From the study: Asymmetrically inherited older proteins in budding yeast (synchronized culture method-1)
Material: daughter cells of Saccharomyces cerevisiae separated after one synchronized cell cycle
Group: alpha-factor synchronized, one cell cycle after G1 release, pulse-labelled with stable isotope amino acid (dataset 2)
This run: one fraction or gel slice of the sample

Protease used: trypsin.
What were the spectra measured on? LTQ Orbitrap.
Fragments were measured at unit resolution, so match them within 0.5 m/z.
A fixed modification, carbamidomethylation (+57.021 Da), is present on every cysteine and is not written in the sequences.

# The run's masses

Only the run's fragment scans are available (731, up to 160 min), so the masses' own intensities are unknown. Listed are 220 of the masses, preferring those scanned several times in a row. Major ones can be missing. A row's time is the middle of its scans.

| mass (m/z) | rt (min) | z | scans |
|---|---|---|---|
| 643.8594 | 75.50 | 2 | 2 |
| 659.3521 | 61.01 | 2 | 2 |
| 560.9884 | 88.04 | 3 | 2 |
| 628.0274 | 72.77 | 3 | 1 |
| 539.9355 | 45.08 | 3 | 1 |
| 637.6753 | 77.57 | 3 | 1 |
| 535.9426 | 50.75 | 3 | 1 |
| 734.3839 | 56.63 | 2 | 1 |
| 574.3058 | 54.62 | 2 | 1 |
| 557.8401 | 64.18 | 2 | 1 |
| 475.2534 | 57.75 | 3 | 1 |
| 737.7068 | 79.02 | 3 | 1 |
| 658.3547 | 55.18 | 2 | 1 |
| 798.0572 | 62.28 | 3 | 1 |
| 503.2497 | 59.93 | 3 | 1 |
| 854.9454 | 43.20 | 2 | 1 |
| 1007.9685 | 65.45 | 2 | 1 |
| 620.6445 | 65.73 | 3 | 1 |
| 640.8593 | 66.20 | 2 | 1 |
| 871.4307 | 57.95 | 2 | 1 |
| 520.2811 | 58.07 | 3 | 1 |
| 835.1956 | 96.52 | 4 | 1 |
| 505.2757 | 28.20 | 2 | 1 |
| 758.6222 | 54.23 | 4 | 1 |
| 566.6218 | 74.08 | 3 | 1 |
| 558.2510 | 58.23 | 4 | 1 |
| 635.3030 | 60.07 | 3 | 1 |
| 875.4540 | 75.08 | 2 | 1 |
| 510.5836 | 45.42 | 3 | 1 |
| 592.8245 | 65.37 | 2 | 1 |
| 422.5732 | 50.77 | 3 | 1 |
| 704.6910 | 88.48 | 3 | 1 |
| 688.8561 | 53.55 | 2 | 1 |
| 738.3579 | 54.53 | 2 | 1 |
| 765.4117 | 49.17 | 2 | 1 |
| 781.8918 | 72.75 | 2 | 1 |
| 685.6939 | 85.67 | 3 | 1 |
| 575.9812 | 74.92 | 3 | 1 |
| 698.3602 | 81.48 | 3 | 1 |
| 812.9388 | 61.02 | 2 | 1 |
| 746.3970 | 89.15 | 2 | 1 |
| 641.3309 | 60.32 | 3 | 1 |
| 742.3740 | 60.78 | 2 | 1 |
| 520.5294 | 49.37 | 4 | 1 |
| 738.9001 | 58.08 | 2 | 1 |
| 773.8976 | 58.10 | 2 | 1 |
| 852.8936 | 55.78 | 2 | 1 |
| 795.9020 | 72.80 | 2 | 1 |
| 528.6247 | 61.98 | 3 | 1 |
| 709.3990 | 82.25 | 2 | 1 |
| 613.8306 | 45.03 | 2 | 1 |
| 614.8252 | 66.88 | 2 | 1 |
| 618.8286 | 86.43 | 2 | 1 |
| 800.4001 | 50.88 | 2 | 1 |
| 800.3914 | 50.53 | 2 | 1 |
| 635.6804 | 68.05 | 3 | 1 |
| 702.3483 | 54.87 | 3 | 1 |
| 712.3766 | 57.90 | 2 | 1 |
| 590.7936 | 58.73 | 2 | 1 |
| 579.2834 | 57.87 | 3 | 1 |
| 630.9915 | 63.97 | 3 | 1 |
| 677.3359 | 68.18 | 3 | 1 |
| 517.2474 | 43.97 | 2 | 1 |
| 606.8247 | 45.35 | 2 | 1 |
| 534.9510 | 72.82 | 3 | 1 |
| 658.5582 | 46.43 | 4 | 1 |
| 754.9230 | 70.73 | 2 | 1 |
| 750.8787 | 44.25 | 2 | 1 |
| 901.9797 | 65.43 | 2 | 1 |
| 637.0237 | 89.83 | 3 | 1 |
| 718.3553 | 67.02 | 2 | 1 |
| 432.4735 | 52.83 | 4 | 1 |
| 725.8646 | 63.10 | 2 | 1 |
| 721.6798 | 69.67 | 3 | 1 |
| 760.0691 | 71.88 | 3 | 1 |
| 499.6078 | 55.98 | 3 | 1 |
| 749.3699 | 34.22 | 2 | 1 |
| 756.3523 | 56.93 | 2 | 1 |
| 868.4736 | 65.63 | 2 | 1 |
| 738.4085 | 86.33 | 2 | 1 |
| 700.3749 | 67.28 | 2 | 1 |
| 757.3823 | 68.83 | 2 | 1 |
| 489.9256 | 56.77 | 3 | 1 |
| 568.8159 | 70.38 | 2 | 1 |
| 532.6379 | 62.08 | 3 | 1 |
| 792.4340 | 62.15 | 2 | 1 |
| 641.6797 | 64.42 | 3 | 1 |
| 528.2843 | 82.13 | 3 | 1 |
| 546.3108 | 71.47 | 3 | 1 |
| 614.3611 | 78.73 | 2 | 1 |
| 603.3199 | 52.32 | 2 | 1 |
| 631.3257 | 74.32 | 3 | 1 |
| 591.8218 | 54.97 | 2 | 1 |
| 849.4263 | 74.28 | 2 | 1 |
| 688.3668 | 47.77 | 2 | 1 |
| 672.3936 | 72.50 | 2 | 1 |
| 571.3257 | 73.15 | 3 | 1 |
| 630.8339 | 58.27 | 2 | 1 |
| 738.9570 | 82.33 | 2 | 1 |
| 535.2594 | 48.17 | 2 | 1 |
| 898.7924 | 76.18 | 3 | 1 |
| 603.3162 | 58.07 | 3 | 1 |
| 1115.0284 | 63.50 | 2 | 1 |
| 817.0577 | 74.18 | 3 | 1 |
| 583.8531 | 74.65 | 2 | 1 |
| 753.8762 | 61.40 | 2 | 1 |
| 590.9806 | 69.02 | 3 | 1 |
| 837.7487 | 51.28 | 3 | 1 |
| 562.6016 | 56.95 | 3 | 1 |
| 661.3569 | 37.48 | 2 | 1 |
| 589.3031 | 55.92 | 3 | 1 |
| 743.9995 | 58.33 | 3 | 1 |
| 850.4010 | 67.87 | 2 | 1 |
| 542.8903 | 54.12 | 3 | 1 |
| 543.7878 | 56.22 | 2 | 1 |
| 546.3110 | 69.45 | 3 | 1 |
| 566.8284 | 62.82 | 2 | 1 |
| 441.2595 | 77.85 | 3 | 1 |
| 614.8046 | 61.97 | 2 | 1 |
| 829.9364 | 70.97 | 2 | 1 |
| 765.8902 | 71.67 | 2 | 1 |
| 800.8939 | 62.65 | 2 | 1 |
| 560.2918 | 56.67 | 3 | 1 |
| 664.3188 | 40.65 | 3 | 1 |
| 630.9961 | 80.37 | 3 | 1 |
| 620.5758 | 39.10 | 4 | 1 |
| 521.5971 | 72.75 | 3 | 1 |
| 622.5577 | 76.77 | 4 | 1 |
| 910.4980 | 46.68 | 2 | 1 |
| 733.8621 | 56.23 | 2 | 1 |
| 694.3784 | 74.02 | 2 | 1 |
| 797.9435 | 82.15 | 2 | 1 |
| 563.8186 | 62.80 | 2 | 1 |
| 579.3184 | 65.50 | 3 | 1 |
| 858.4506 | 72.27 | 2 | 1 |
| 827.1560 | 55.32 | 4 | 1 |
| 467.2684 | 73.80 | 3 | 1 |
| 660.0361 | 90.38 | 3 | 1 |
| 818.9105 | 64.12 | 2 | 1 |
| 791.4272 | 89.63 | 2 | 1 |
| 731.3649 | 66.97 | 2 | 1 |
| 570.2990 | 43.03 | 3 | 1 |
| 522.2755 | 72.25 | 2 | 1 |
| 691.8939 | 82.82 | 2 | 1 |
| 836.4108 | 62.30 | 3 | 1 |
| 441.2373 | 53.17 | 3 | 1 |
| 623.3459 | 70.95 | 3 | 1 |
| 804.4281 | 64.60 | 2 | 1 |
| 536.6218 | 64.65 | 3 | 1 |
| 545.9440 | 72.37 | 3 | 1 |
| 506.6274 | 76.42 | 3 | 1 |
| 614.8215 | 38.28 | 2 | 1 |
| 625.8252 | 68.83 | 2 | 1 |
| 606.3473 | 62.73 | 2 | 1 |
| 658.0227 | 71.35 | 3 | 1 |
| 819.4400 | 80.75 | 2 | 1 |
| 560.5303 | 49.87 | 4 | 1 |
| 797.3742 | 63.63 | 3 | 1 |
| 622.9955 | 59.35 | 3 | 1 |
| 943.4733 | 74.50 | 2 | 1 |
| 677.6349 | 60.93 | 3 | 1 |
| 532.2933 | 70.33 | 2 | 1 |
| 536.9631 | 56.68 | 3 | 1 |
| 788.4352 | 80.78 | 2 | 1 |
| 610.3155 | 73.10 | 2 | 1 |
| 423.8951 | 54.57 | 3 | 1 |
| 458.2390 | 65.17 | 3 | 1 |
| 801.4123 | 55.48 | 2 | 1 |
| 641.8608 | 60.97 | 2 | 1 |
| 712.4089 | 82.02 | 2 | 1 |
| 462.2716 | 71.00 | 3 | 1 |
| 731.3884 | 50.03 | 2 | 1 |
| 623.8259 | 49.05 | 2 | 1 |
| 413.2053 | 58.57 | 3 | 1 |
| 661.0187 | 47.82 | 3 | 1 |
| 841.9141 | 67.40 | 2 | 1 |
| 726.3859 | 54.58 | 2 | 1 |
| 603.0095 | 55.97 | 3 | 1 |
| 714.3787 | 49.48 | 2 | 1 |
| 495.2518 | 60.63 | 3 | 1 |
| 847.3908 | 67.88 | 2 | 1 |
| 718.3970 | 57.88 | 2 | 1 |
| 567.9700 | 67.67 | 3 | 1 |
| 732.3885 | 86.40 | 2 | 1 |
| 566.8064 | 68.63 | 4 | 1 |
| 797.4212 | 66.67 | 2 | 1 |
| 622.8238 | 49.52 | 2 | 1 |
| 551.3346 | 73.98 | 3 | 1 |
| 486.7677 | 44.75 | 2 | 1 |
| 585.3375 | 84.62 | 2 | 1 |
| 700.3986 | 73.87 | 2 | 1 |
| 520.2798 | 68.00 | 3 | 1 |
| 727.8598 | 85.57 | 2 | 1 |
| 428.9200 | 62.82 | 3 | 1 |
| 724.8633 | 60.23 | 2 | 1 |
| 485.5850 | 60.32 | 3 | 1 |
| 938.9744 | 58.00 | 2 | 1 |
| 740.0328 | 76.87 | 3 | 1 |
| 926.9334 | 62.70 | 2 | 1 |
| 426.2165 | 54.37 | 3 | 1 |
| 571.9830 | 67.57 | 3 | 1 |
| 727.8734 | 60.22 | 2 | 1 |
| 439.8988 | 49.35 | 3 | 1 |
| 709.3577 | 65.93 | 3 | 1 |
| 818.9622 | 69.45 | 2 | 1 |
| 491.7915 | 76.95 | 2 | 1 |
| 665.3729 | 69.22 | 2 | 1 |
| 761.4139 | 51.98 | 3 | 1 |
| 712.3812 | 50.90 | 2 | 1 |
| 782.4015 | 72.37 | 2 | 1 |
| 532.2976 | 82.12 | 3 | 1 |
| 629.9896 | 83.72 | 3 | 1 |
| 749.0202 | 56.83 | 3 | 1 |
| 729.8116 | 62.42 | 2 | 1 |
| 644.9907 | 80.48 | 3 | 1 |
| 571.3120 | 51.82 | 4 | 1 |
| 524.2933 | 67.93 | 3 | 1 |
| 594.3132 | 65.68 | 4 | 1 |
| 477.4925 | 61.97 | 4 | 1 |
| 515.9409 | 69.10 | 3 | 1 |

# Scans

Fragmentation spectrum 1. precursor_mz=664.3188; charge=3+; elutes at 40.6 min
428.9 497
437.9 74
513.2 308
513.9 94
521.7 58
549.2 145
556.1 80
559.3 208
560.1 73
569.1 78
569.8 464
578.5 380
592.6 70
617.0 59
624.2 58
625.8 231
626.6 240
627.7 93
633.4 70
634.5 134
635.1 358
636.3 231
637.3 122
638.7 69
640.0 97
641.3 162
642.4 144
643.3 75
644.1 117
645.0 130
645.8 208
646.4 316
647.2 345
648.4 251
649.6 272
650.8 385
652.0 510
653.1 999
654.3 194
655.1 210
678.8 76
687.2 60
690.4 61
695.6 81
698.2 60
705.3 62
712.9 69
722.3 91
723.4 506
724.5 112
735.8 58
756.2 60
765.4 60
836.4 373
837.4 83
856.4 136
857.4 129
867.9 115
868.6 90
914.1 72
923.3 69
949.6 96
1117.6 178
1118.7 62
Fragment matches: {"549.2": "y5", "636.3": "y6", "723.4": "y7", "836.4": "y8", "949.6": "y9", "1117.6": "y11", "559.3": "y11++", "617.0": "y12++", "867.9": "y16++", "437.9": "b7++", "521.7": "b9++", "578.5": "b10++", "635.1": "b11++", "722.3": "b13++", "765.4": "b14++", "705.3": "y7-H2O", "856.4": "b7-H2O", "625.8": "b11-H2O++", "712.9": "b13-H2O++", "637.3": "y6 iso1", "724.5": "y7 iso1", "837.4": "y8 iso1", "1118.7": "y11 iso1"}
Ranking: {"QQPHHMDPAIISSSNSNK": "confident"}

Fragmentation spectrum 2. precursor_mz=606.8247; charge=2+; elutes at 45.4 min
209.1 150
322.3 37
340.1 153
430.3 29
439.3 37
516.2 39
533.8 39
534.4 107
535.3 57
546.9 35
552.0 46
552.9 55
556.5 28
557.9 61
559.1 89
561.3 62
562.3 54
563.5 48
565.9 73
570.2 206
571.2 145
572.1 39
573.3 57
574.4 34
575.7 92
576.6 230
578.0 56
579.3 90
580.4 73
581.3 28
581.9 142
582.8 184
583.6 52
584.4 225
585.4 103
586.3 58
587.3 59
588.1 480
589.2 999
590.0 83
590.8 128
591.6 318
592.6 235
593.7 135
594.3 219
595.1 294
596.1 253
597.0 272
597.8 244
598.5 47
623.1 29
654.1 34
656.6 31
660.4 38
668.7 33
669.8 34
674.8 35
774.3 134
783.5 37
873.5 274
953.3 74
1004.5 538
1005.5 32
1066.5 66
Fragment matches: {"430.3": "y4", "660.4": "y6", "774.3": "y7", "873.5": "y8", "1004.5": "y9", "209.1": "b2", "340.1": "b3", "439.3": "b4", "654.1": "b6", "953.3": "b9", "1066.5": "b10", "1005.5": "y9 iso1"}
Ranking: {"AHMVNTEAVIK": "confident"}

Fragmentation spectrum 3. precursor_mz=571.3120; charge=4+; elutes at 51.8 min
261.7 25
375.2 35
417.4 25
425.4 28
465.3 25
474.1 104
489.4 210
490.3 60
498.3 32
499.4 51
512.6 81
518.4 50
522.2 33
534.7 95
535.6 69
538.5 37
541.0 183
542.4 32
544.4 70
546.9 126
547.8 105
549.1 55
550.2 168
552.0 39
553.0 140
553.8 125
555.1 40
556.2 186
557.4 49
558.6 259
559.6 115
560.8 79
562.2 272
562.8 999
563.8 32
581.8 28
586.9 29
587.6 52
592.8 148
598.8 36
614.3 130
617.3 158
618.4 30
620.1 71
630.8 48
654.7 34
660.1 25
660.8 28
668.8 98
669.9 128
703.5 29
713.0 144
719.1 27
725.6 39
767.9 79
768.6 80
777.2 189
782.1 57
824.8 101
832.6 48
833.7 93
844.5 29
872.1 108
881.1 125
Fragment matches: {"375.2": "y3", "489.4": "y4", "617.3": "y5", "844.5": "y7", "668.8": "y11++", "725.6": "y12++", "782.1": "y13++", "832.6": "y14++", "881.1": "y15++", "425.4": "b4", "474.1": "b9++", "777.2": "b14++", "556.2": "b15+++", "824.8": "b15-H2O++", "833.7": "b15++ or b8", "490.3": "y4 iso1", "618.4": "y5 iso1"}
Ranking: {"KKPAPPTLLPHEENIQNAER": "confident"}

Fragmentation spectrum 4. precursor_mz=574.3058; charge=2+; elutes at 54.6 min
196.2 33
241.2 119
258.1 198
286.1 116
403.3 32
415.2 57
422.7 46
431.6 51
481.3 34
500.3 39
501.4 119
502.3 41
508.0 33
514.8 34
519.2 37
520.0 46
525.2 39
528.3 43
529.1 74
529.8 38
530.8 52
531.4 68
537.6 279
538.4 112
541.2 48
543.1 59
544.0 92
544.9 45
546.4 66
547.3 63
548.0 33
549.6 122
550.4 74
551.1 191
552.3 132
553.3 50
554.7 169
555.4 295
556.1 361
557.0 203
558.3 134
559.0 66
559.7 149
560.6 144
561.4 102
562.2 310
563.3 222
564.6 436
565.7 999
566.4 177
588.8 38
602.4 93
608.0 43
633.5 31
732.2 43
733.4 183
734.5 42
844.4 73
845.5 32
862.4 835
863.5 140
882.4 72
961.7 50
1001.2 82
Fragment matches: {"403.3": "y3", "602.4": "y5", "733.4": "y6", "862.4": "y7", "481.3": "y8++", "286.1": "b2", "415.2": "b3", "546.4": "b4", "882.4": "b7", "844.4": "y7-H2O", "528.3": "b4-H2O", "258.1": "a2", "565.7": "p-H2O++", "734.5": "y6 iso1", "863.5": "y7 iso1"}
Ranking: {"WVEMAQHLK[Label:13C(6)]": "confident"}

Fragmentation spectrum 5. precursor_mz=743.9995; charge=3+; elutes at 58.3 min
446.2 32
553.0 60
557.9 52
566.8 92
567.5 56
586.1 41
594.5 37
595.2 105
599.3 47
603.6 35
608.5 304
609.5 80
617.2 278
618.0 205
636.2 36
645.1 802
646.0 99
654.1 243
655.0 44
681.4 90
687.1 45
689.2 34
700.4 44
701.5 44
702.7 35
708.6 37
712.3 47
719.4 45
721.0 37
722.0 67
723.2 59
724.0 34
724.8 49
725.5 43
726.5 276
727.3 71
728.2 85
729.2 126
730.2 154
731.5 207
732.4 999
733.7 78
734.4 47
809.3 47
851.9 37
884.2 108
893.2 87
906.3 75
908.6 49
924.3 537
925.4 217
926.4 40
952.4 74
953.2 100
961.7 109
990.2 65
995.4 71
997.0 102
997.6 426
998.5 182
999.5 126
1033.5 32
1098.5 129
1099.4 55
Fragment matches: {"997.6": "y8", "1098.5": "y9", "654.1": "y11++", "893.2": "y15++", "961.7": "y16++", "446.2": "b5", "809.3": "b8", "924.3": "b9", "995.4": "b10", "617.2": "b12++", "731.5": "b14++", "851.9": "b16++", "906.3": "b9-H2O", "608.5": "b12-H2O++", "566.8": "b11++ or y14+++", "925.4": "b9 iso1", "998.5": "y8 iso1", "1099.4": "y9 iso1"}
Ranking: {"GGGHHSFEDAHTPMLQMYSK": "confident"}

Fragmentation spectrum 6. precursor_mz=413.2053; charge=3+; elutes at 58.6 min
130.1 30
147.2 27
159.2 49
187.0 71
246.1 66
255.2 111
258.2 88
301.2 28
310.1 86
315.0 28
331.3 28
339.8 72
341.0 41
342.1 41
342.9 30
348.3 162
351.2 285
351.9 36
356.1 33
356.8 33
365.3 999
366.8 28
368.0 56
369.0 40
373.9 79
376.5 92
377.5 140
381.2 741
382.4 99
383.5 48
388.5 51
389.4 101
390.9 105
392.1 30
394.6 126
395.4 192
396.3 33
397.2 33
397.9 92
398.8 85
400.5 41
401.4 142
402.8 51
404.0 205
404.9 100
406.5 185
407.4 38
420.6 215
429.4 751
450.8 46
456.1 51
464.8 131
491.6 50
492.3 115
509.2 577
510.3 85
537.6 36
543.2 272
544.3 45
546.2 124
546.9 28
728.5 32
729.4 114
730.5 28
Fragment matches: {"147.2": "y1", "310.1": "y2", "381.2": "y3", "509.2": "y4", "255.2": "y4++", "348.3": "y5++", "301.2": "b2", "543.2": "b4", "729.4": "b5", "365.3": "b5++", "429.4": "b6++", "464.8": "b7++", "546.2": "b8++", "159.2": "imm W", "382.4": "y3 iso1", "510.3": "y4 iso1", "544.3": "b4 iso1", "730.5": "b5 iso1"}
Ranking: {"YHEIWQAYK": "confident"}

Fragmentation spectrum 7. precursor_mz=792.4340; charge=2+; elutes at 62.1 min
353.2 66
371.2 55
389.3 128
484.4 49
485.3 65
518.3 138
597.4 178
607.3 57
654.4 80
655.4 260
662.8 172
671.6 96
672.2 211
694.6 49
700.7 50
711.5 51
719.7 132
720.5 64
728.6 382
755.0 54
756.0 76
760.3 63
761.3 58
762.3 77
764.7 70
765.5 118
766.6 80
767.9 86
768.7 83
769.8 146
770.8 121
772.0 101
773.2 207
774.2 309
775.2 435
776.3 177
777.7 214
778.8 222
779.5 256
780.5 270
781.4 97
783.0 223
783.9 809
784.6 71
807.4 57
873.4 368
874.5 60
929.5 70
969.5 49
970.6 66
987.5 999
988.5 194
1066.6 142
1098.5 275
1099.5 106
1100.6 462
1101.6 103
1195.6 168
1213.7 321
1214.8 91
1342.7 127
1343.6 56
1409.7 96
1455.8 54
Fragment matches: {"389.3": "y3", "518.3": "y4", "655.4": "y5", "873.4": "y7", "987.5": "y8", "1100.6": "y9", "1213.7": "y10", "607.3": "y10++", "1342.7": "y11", "672.2": "y11++", "1455.8": "y12", "728.6": "y12++", "371.2": "b3", "484.4": "b4", "597.4": "b5", "711.5": "b6", "929.5": "b8", "1066.6": "b9", "1195.6": "b10", "1409.7": "b12", "969.5": "y8-H2O", "970.6": "y8-NH3", "485.3": "y8-H2O++", "662.8": "y11-H2O++", "353.2": "b3-H2O", "780.5": "b7-H2O", "783.9": "p-H2O++", "781.4": "b7-H2O iso1", "874.5": "y7 iso1", "988.5": "y8 iso1", "1101.6": "y9 iso1", "1214.8": "y10 iso1", "1343.6": "y11 iso1"}
Ranking: {"KLELINSMHETIR": "confident"}

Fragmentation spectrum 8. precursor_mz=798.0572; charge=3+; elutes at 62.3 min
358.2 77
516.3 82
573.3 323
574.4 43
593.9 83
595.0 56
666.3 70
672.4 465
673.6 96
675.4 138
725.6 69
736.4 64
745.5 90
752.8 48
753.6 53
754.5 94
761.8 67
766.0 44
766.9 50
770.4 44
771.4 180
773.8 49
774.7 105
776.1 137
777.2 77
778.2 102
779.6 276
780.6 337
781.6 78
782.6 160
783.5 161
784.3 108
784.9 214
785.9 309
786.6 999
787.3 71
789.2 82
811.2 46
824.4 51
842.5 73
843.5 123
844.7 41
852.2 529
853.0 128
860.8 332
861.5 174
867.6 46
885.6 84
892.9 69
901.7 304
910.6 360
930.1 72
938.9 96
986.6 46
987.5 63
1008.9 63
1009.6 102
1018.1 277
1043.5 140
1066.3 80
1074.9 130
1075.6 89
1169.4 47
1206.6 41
Fragment matches: {"358.2": "y3", "516.3": "y5", "573.3": "y6", "672.4": "y7", "771.4": "y8", "885.6": "y9", "986.6": "y10", "1043.5": "y11", "1206.6": "y12", "776.1": "y15++", "842.5": "b8", "593.9": "b11++", "675.4": "b12++", "754.5": "b14++", "860.8": "b16++", "910.6": "b17++", "938.9": "b18++", "1018.1": "b20++", "1074.9": "b21++", "824.4": "b8-H2O", "745.5": "b14-H2O++", "901.7": "b17-H2O++", "574.4": "y6 iso1", "673.6": "y7 iso1"}
Ranking: {"QGTFHASISQEYGTNVVGGTNPK": "confident"}

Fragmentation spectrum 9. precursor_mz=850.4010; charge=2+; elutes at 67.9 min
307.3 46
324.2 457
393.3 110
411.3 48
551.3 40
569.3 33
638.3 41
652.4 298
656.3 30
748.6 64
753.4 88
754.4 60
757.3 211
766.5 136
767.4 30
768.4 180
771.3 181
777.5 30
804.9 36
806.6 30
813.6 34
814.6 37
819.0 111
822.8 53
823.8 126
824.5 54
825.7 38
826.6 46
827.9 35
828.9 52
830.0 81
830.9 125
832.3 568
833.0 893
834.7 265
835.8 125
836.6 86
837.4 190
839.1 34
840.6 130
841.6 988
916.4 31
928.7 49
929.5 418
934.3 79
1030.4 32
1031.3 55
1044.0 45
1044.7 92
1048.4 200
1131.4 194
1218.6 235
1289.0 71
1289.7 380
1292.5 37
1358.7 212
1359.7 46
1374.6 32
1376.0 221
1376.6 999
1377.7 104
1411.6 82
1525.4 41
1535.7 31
Fragment matches: {"652.4": "y5", "766.5": "y6", "929.5": "y7", "1044.7": "y8", "1131.4": "y9", "1218.6": "y10", "1289.7": "y11", "1376.6": "y12", "757.3": "y13++", "324.2": "b2", "411.3": "b3", "569.3": "b5", "656.3": "b6", "771.3": "b7", "934.3": "b8", "1048.4": "b9", "1292.5": "b11", "1358.7": "y12-H2O", "393.3": "b3-H2O", "551.3": "b5-H2O", "638.3": "b6-H2O", "753.4": "b7-H2O", "916.4": "b8-H2O", "1030.4": "b9-H2O", "1031.3": "b9-NH3", "841.6": "p-H2O++", "767.4": "y6 iso1", "1377.7": "y12 iso1"}
Ranking: {"WHSASSDYNPFLNR[Label:13C(6)]": "confident"}

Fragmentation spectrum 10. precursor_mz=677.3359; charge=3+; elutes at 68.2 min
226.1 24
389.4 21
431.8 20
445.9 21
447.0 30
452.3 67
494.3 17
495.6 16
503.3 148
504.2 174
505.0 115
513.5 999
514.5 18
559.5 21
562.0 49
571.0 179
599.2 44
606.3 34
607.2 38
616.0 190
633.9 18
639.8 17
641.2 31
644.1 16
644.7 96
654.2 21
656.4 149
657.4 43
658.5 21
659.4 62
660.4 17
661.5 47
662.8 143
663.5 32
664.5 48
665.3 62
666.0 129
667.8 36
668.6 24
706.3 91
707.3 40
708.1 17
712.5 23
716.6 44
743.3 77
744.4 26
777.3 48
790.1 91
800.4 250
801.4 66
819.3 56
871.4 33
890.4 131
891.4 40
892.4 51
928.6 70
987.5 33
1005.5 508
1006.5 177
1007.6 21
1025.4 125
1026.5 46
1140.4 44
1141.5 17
Fragment matches: {"452.3": "y3", "599.2": "y4", "656.4": "y5", "743.3": "y6", "800.4": "y7", "1025.4": "y9", "513.5": "y9++", "1140.4": "y10", "571.0": "y10++", "606.3": "y11++", "662.8": "y12++", "712.5": "y13++", "706.3": "b6", "819.3": "b7", "890.4": "b8", "1005.5": "b9", "503.3": "b9++", "616.0": "b11++", "644.7": "b12++", "716.6": "b14++", "790.1": "b15++", "871.4": "b16++", "504.2": "y9-H2O++", "987.5": "b9-H2O", "657.4": "y5 iso1", "707.3": "b6 iso1", "744.4": "y6 iso1", "891.4": "b8 iso1", "1006.5": "b9 iso1", "1026.5": "y9 iso1", "1141.5": "y10 iso1"}
Ranking: {"IPCHVVLADPQGSGFYNR": "confident"}

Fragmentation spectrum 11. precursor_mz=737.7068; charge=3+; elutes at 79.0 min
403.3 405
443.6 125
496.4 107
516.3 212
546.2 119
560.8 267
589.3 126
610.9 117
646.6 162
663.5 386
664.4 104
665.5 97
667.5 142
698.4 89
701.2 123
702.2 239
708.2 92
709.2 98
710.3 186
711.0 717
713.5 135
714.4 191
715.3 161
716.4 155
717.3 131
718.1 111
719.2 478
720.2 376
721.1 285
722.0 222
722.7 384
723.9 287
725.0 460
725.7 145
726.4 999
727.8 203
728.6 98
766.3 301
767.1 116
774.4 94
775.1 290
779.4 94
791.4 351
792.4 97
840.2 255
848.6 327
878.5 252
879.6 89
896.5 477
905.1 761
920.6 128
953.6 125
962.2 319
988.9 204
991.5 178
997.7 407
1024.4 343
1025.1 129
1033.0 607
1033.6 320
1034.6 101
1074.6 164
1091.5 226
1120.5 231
Fragment matches: {"403.3": "y4", "516.3": "y5", "663.5": "y6", "791.4": "y7", "920.6": "y8", "1091.5": "y10", "546.2": "y10++", "610.9": "y11++", "667.5": "y12++", "779.4": "b7", "878.5": "b8", "991.5": "b9", "496.4": "b9++", "1120.5": "b10", "560.8": "b10++", "589.3": "b11++", "646.6": "b12++", "711.0": "b13++", "775.1": "b14++", "848.6": "b15++", "905.1": "b16++", "962.2": "b17++", "997.7": "b18++", "1033.0": "b19++", "774.4": "y14++ or y7-NH3", "792.4": "y7 iso1", "879.6": "b8 iso1"}
Ranking: {"LGEHNIDVLEGNEQFINAAK": "confident"}

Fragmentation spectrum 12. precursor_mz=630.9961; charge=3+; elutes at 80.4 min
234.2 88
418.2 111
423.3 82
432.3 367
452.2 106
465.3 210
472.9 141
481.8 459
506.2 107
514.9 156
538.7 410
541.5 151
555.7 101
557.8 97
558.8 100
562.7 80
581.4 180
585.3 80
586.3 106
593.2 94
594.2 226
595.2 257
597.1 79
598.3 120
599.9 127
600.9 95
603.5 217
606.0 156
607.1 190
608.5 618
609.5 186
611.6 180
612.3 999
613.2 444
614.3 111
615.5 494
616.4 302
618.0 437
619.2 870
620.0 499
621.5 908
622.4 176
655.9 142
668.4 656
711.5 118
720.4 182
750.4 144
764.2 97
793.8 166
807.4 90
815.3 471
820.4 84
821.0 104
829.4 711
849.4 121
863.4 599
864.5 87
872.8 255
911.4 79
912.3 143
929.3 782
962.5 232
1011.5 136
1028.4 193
Fragment matches: {"452.2": "y4", "581.4": "y5", "668.4": "y6", "815.3": "y7", "929.3": "y8", "465.3": "y8++", "1028.4": "y9", "514.9": "y9++", "607.1": "y11++", "750.4": "b8", "863.4": "b9", "432.3": "b9++", "962.5": "b10", "481.8": "b10++", "538.7": "b11++", "612.3": "b12++", "655.9": "b13++", "720.4": "b14++", "793.8": "b15++", "829.4": "b16++", "911.4": "y8-H2O", "912.3": "y8-NH3", "1011.5": "y9-NH3", "423.3": "b9-H2O++", "472.9": "b10-H2O++", "820.4": "b16-H2O++", "864.5": "b9 iso1"}
Ranking: {"VQTHAAAALVNFSEFASK": "confident"}

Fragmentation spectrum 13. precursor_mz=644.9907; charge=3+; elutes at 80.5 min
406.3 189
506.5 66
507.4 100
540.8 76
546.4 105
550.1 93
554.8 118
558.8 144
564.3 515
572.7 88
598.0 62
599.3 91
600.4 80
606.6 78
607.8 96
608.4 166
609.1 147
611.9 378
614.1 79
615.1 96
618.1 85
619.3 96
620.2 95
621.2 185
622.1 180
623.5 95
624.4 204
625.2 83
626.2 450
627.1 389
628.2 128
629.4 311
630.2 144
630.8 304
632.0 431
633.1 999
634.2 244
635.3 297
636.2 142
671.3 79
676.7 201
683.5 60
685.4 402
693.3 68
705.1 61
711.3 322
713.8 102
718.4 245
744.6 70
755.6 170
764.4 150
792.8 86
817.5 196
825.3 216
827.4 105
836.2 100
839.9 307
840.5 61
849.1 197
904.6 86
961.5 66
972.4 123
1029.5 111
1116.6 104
Fragment matches: {"406.3": "y4", "507.4": "y5", "564.3": "y6", "711.3": "y7", "825.3": "y8", "972.4": "y9", "1029.5": "y10", "1116.6": "y11", "558.8": "y11++", "608.4": "y12++", "849.1": "y17++", "619.3": "b6", "718.4": "b7", "817.5": "b8", "904.6": "b9", "961.5": "b10", "554.8": "b11++", "611.9": "b12++", "685.4": "b13++", "764.4": "b15++", "792.8": "b16++", "693.3": "y7-H2O", "755.6": "b15-H2O++", "827.4": "b17-H2O++"}
Ranking: {"VHPGDIVVSGFNFGTGSSR": "confident"}

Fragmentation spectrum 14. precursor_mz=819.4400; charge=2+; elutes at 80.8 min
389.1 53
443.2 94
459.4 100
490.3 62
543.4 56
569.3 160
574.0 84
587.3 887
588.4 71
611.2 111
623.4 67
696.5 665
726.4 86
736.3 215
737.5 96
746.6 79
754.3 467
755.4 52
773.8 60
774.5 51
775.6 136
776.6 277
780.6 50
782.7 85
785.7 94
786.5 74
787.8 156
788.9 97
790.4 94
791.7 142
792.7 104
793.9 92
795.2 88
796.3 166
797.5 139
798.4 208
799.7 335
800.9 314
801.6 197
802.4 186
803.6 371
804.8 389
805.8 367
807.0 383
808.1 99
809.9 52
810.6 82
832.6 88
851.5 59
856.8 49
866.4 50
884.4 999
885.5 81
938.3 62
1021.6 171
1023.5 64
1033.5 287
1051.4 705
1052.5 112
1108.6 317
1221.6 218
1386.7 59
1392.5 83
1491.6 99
Fragment matches: {"490.3": "y4", "587.3": "y5", "884.4": "y8", "1021.6": "y9", "1108.6": "y10", "1221.6": "y11", "611.2": "y11++", "696.5": "y13++", "754.3": "b7", "851.5": "b8", "938.3": "b9", "1051.4": "b10", "623.4": "b12++", "1491.6": "b14", "746.6": "b14++", "569.3": "y5-H2O", "866.4": "y8-H2O", "736.3": "b7-H2O", "1033.5": "b10-H2O", "389.1": "a4", "1023.5": "a10", "810.6": "p-H2O++", "588.4": "y5 iso1", "755.4": "b7 iso1", "885.5": "y8 iso1", "1052.5": "b10 iso1"}
Ranking: {"MDGIISHPSIPPFVK": "confident"}

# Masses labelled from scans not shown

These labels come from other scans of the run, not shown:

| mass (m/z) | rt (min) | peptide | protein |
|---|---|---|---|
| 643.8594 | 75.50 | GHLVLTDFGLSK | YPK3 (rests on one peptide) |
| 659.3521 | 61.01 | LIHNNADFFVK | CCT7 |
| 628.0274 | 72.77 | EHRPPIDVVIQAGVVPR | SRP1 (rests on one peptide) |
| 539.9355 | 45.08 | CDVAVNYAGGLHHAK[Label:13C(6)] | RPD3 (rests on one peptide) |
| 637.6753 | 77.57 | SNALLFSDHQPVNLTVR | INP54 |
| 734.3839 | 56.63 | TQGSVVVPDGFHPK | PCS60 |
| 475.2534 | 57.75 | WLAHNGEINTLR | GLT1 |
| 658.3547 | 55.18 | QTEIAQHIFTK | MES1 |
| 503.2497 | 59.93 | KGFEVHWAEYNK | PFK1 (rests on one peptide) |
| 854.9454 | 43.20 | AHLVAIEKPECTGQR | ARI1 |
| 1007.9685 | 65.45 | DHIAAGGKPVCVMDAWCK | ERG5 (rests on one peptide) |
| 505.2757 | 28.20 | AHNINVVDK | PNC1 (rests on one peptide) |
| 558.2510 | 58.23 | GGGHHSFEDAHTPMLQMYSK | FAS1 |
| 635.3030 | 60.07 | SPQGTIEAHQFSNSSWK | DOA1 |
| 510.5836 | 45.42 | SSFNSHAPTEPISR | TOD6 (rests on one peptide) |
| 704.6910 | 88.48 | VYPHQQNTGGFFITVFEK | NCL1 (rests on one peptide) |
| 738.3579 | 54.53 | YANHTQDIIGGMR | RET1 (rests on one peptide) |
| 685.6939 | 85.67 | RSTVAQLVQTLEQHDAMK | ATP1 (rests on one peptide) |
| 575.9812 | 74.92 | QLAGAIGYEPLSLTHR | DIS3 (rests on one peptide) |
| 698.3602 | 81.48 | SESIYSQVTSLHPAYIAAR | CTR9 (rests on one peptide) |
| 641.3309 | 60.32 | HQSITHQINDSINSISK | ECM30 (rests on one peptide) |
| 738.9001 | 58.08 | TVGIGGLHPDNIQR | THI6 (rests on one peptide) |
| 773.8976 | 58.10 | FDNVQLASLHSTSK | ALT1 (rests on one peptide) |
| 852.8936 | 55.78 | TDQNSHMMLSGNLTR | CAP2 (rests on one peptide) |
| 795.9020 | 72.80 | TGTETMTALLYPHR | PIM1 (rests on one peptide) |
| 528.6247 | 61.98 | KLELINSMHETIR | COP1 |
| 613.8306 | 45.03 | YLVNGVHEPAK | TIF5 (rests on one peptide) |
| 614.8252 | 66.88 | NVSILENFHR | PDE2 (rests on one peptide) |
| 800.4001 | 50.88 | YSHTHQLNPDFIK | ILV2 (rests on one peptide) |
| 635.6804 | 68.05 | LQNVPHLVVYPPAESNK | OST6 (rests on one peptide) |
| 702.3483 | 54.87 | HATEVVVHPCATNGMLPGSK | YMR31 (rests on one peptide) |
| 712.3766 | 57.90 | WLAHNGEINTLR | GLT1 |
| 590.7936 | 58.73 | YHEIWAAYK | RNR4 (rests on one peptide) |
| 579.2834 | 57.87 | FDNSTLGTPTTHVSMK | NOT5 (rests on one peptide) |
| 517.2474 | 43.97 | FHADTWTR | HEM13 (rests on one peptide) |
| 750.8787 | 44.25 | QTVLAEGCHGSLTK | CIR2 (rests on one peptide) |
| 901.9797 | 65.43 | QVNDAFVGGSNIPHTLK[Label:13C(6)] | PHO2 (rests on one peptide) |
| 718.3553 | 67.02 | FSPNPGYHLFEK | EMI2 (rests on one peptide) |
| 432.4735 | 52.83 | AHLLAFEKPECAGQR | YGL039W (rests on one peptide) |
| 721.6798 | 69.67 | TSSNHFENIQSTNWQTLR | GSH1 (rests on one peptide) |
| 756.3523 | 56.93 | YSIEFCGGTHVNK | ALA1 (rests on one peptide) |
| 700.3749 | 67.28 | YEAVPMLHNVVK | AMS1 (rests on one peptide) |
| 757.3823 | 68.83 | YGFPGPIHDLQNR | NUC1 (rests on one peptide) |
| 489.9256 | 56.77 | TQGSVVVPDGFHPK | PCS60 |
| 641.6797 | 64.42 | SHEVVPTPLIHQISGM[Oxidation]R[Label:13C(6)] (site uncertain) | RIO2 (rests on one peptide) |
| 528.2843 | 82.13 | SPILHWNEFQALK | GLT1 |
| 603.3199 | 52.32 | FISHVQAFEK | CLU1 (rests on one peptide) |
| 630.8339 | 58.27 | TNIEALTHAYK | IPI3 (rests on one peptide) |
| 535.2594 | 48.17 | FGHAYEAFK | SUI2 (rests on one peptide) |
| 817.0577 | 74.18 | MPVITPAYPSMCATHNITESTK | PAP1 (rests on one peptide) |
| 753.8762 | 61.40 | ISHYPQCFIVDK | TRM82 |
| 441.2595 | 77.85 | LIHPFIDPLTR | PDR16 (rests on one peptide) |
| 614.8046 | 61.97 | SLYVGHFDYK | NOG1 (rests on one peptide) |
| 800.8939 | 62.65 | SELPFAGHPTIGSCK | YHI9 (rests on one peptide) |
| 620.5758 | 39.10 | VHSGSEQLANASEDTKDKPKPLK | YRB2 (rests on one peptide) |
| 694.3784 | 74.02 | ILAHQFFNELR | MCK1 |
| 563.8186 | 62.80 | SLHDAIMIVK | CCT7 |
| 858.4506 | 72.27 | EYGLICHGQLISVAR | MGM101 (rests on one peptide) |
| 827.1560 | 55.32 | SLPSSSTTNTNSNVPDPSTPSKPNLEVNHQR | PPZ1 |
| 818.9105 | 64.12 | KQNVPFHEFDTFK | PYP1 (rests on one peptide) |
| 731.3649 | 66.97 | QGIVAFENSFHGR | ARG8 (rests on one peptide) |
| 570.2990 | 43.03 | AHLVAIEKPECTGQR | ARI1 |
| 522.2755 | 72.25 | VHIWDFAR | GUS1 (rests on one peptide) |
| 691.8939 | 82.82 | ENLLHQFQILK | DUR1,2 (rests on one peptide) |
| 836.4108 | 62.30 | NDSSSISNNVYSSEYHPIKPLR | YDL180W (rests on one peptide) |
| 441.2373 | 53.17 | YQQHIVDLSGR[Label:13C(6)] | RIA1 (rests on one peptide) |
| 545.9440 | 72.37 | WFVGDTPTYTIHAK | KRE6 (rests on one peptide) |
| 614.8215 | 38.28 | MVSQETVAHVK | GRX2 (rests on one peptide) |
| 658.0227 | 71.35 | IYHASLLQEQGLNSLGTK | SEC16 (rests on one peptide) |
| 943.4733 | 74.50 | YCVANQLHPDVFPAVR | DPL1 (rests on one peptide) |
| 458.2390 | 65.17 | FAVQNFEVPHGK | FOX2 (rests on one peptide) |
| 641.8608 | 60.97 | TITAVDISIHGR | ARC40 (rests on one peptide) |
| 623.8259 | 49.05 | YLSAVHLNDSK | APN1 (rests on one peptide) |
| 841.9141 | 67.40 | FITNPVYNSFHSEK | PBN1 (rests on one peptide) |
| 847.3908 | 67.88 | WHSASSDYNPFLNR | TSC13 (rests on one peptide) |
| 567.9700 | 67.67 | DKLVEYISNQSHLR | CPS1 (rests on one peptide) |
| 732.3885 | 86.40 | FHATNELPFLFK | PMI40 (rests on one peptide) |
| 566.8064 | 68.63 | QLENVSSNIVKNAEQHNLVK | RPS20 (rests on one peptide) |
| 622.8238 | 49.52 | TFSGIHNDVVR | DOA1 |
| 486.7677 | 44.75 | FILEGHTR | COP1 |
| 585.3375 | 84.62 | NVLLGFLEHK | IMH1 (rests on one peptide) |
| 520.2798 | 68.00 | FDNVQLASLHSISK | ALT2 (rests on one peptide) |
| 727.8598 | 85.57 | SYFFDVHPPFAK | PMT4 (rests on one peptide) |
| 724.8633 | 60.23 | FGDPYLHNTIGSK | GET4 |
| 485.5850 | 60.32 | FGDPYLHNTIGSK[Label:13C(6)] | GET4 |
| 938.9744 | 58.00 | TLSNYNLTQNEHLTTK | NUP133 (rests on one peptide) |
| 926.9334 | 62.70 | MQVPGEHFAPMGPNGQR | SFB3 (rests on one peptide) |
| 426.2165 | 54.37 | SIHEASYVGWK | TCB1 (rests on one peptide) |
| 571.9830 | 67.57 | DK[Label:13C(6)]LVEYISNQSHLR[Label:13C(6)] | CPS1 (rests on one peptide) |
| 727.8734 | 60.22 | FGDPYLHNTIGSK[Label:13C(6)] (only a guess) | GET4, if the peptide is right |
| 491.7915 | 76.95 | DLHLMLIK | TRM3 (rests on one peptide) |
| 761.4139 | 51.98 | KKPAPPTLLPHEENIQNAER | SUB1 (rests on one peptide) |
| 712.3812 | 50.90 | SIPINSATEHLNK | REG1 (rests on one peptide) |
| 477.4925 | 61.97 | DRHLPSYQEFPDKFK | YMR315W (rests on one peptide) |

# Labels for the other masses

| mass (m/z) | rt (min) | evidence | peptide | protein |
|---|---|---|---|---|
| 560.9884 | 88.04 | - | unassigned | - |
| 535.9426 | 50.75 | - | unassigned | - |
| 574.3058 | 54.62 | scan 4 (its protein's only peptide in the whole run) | WVEMAQHLK[Label:13C(6)] | LAP2 (rests on one peptide) |
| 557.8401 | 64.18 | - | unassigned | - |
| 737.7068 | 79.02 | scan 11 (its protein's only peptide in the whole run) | LGEHNIDVLEGNEQFINAAK | Trypsin (P00761) of Sus scrofa, a contaminant (rests on one peptide) |
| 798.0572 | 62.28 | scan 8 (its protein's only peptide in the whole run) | QGTFHASISQEYGTNVVGGTNPK | LSC1 (rests on one peptide) |
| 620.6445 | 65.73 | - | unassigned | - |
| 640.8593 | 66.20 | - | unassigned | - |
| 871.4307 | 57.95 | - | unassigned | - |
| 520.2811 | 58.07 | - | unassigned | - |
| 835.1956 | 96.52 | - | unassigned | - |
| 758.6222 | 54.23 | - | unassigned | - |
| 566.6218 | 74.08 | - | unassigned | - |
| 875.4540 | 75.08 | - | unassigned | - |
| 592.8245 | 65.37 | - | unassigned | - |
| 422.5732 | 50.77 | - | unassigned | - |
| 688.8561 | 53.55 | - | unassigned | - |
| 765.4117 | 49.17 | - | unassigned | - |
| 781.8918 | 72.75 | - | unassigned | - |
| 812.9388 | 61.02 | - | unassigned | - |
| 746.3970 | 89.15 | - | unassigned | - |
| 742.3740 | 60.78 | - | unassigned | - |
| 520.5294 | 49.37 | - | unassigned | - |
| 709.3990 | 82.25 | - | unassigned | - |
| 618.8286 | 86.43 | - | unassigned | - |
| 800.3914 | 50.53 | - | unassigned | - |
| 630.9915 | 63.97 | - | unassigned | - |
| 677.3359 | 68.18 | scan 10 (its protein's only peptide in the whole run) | IPCHVVLADPQGSGFYNR | MCY1 (rests on one peptide) |
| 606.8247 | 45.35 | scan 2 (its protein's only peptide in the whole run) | AHMVNTEAVIK | ALG5 (rests on one peptide) |
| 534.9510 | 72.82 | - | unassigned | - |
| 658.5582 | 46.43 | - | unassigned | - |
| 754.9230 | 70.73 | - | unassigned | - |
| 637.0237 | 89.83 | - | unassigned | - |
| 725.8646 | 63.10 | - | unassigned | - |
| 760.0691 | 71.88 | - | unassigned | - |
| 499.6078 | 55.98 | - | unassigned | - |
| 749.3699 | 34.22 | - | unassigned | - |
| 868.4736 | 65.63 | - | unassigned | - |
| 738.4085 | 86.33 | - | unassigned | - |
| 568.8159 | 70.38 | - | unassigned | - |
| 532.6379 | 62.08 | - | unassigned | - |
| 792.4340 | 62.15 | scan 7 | KLELINSMHETIR | COP1 |
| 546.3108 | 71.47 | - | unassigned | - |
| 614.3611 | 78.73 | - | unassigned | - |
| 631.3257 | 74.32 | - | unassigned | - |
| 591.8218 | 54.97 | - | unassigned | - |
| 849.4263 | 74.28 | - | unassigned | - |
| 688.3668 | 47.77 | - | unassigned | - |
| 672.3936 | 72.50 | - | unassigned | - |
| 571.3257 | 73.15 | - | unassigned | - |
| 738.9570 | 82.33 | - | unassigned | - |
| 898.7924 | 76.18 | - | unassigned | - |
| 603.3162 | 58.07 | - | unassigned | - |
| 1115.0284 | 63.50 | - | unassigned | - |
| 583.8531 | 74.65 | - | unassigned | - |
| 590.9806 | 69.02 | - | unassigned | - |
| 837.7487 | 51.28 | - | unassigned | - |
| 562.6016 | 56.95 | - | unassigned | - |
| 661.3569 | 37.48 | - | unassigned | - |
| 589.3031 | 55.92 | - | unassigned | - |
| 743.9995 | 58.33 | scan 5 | GGGHHSFEDAHTPMLQMYSK | FAS1 |
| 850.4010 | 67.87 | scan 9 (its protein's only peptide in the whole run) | WHSASSDYNPFLNR[Label:13C(6)] | TSC13 (rests on one peptide) |
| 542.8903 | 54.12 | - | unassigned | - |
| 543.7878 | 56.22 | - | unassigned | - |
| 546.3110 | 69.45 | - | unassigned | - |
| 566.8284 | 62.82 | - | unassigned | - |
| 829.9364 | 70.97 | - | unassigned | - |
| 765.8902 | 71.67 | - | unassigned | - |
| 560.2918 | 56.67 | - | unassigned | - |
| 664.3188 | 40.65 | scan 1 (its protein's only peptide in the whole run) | QQPHHMDPAIISSSNSNK | PBP1 (rests on one peptide) |
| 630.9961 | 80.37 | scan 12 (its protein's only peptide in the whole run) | VQTHAAAALVNFSEFASK | PSE1 (rests on one peptide) |
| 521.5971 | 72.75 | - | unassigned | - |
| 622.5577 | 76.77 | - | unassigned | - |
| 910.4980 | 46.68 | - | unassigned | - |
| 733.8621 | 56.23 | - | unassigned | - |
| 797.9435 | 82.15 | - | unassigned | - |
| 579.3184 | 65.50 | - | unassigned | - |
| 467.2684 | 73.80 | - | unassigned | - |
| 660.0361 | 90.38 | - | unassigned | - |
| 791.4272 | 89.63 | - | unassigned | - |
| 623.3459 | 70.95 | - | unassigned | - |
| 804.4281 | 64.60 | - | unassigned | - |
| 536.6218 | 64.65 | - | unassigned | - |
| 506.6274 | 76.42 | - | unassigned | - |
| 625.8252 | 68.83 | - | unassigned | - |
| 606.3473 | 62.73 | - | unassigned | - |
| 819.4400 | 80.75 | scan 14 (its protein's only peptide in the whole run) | MDGIISHPSIPPFVK | POM33 (rests on one peptide) |
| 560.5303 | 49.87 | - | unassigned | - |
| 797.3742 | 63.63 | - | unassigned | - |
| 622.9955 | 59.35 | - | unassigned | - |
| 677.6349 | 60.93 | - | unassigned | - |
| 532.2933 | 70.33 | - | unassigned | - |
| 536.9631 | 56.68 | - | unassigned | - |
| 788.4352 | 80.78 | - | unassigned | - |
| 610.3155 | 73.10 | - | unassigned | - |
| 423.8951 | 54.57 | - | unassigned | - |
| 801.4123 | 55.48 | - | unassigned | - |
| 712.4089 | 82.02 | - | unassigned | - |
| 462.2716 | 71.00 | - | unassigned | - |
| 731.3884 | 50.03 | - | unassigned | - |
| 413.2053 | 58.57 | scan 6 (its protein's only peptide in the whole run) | YHEIWQAYK | RNR2 (rests on one peptide) |
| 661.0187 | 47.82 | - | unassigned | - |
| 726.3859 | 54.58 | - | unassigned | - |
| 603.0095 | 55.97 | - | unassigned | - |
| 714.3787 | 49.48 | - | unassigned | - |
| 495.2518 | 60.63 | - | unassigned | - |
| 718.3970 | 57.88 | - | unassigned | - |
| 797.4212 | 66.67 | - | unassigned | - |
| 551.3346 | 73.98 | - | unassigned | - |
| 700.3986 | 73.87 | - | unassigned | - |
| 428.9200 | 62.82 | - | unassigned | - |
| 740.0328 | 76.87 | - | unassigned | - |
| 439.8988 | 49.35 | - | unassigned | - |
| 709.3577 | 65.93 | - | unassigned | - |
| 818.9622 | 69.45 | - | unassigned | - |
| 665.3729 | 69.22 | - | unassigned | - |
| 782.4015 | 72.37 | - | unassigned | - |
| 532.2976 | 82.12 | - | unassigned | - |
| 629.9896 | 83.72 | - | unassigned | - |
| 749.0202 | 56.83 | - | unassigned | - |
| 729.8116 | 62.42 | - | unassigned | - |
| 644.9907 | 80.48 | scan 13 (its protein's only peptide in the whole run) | VHPGDIVVSGFNFGTGSSR | LYS4 (rests on one peptide) |
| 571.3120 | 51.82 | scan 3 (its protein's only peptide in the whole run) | KKPAPPTLLPHEENIQNAER | SUB1 (rests on one peptide) |
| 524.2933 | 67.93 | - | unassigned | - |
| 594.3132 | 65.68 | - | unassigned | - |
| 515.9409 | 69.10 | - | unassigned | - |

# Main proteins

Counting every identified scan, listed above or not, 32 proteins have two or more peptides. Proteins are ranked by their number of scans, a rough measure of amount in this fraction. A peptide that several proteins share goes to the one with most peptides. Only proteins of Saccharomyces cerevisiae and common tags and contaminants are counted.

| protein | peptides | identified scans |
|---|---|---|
| Phosphoglycerate kinase (PGK1, P00560) | 3 | 18 |
| Elongation factor 1-alpha (TEF1, P02994) | 2 | 6 |
| NADPH-dependent aldehyde reductase ARI1 (ARI1, P53111) | 2 | 5 |
| Fatty acid synthase subunit beta (FAS1, P07149) | 2 | 5 |
| V-type proton ATPase catalytic subunit A (VMA1, P17255) | 3 | 4 |
| Fatty acid synthase subunit alpha (FAS2, P19097) | 2 | 4 |
| Large ribosomal subunit protein uL6A (RPL9A, P05738) (or a close relative) | 2 | 4 |
| Golgi to ER traffic protein 4 (GET4, Q12125) | 2 | 4 |
| Glutamate synthase [NADH] (GLT1, Q12680) | 2 | 4 |
| Large ribosomal subunit protein uL3 (RPL3, P14126) | 2 | 4 |
| Methionine--tRNA ligase, cytoplasmic (MES1, P00958) | 3 | 3 |
| tRNA (guanine-N(7)-)-methyltransferase non-catalytic subunit TRM82 (TRM82, Q03774) | 2 | 3 |
| Coatomer subunit alpha (COP1, P53622) | 2 | 3 |
| ATP-dependent 6-phosphofructokinase subunit beta (PFK2, P16862) | 2 | 3 |
| Protein DOA1 (DOA1, P36037) | 2 | 3 |
| T-complex protein 1 subunit eta (CCT7, P42943) | 2 | 3 |
| Oxalate--CoA ligase (PCS60, P38137) | 2 | 3 |
| Nucleolar protein 6 (NOP6, Q07623) | 2 | 3 |
| Ran-specific GTPase-activating protein 1 (YRB1, P41920) | 2 | 3 |
| Heat shock protein SSA2 (SSA2, P10592) (or a close relative) | 2 | 3 |
| T-complex protein 1 subunit beta (CCT2, P39076) | 2 | 2 |
| Elongation factor 2 (EFT1, P32324) | 2 | 2 |
| Phosphatidylinositol 4,5-bisphosphate 5-phosphatase INP54 (INP54, Q08227) | 2 | 2 |
| SRR1-like protein BER1 (BER1, Q06688) | 2 | 2 |
| Protein kinase MCK1 (MCK1, P21965) | 2 | 2 |
| UTP--glucose-1-phosphate uridylyltransferase (UGP1, P32861) | 2 | 2 |
| 5-methyltetrahydropteroyltriglutamate--homocysteine methyltransferase (MET6, P05694) | 2 | 2 |
| General transcriptional corepressor TUP1 (TUP1, P16649) | 2 | 2 |
| Serine/threonine-protein phosphatase PP-Z1 (PPZ1, P26570) | 2 | 2 |
| Small ribosomal subunit protein eS24A (RPS24A, P0CX31) | 2 | 2 |
| Protein SCP160 (SCP160, P06105) | 2 | 2 |
| Keratin, type II cytoskeletal 1 (KRT1, P04264, Homo sapiens), a common contaminant | 2 | 2 |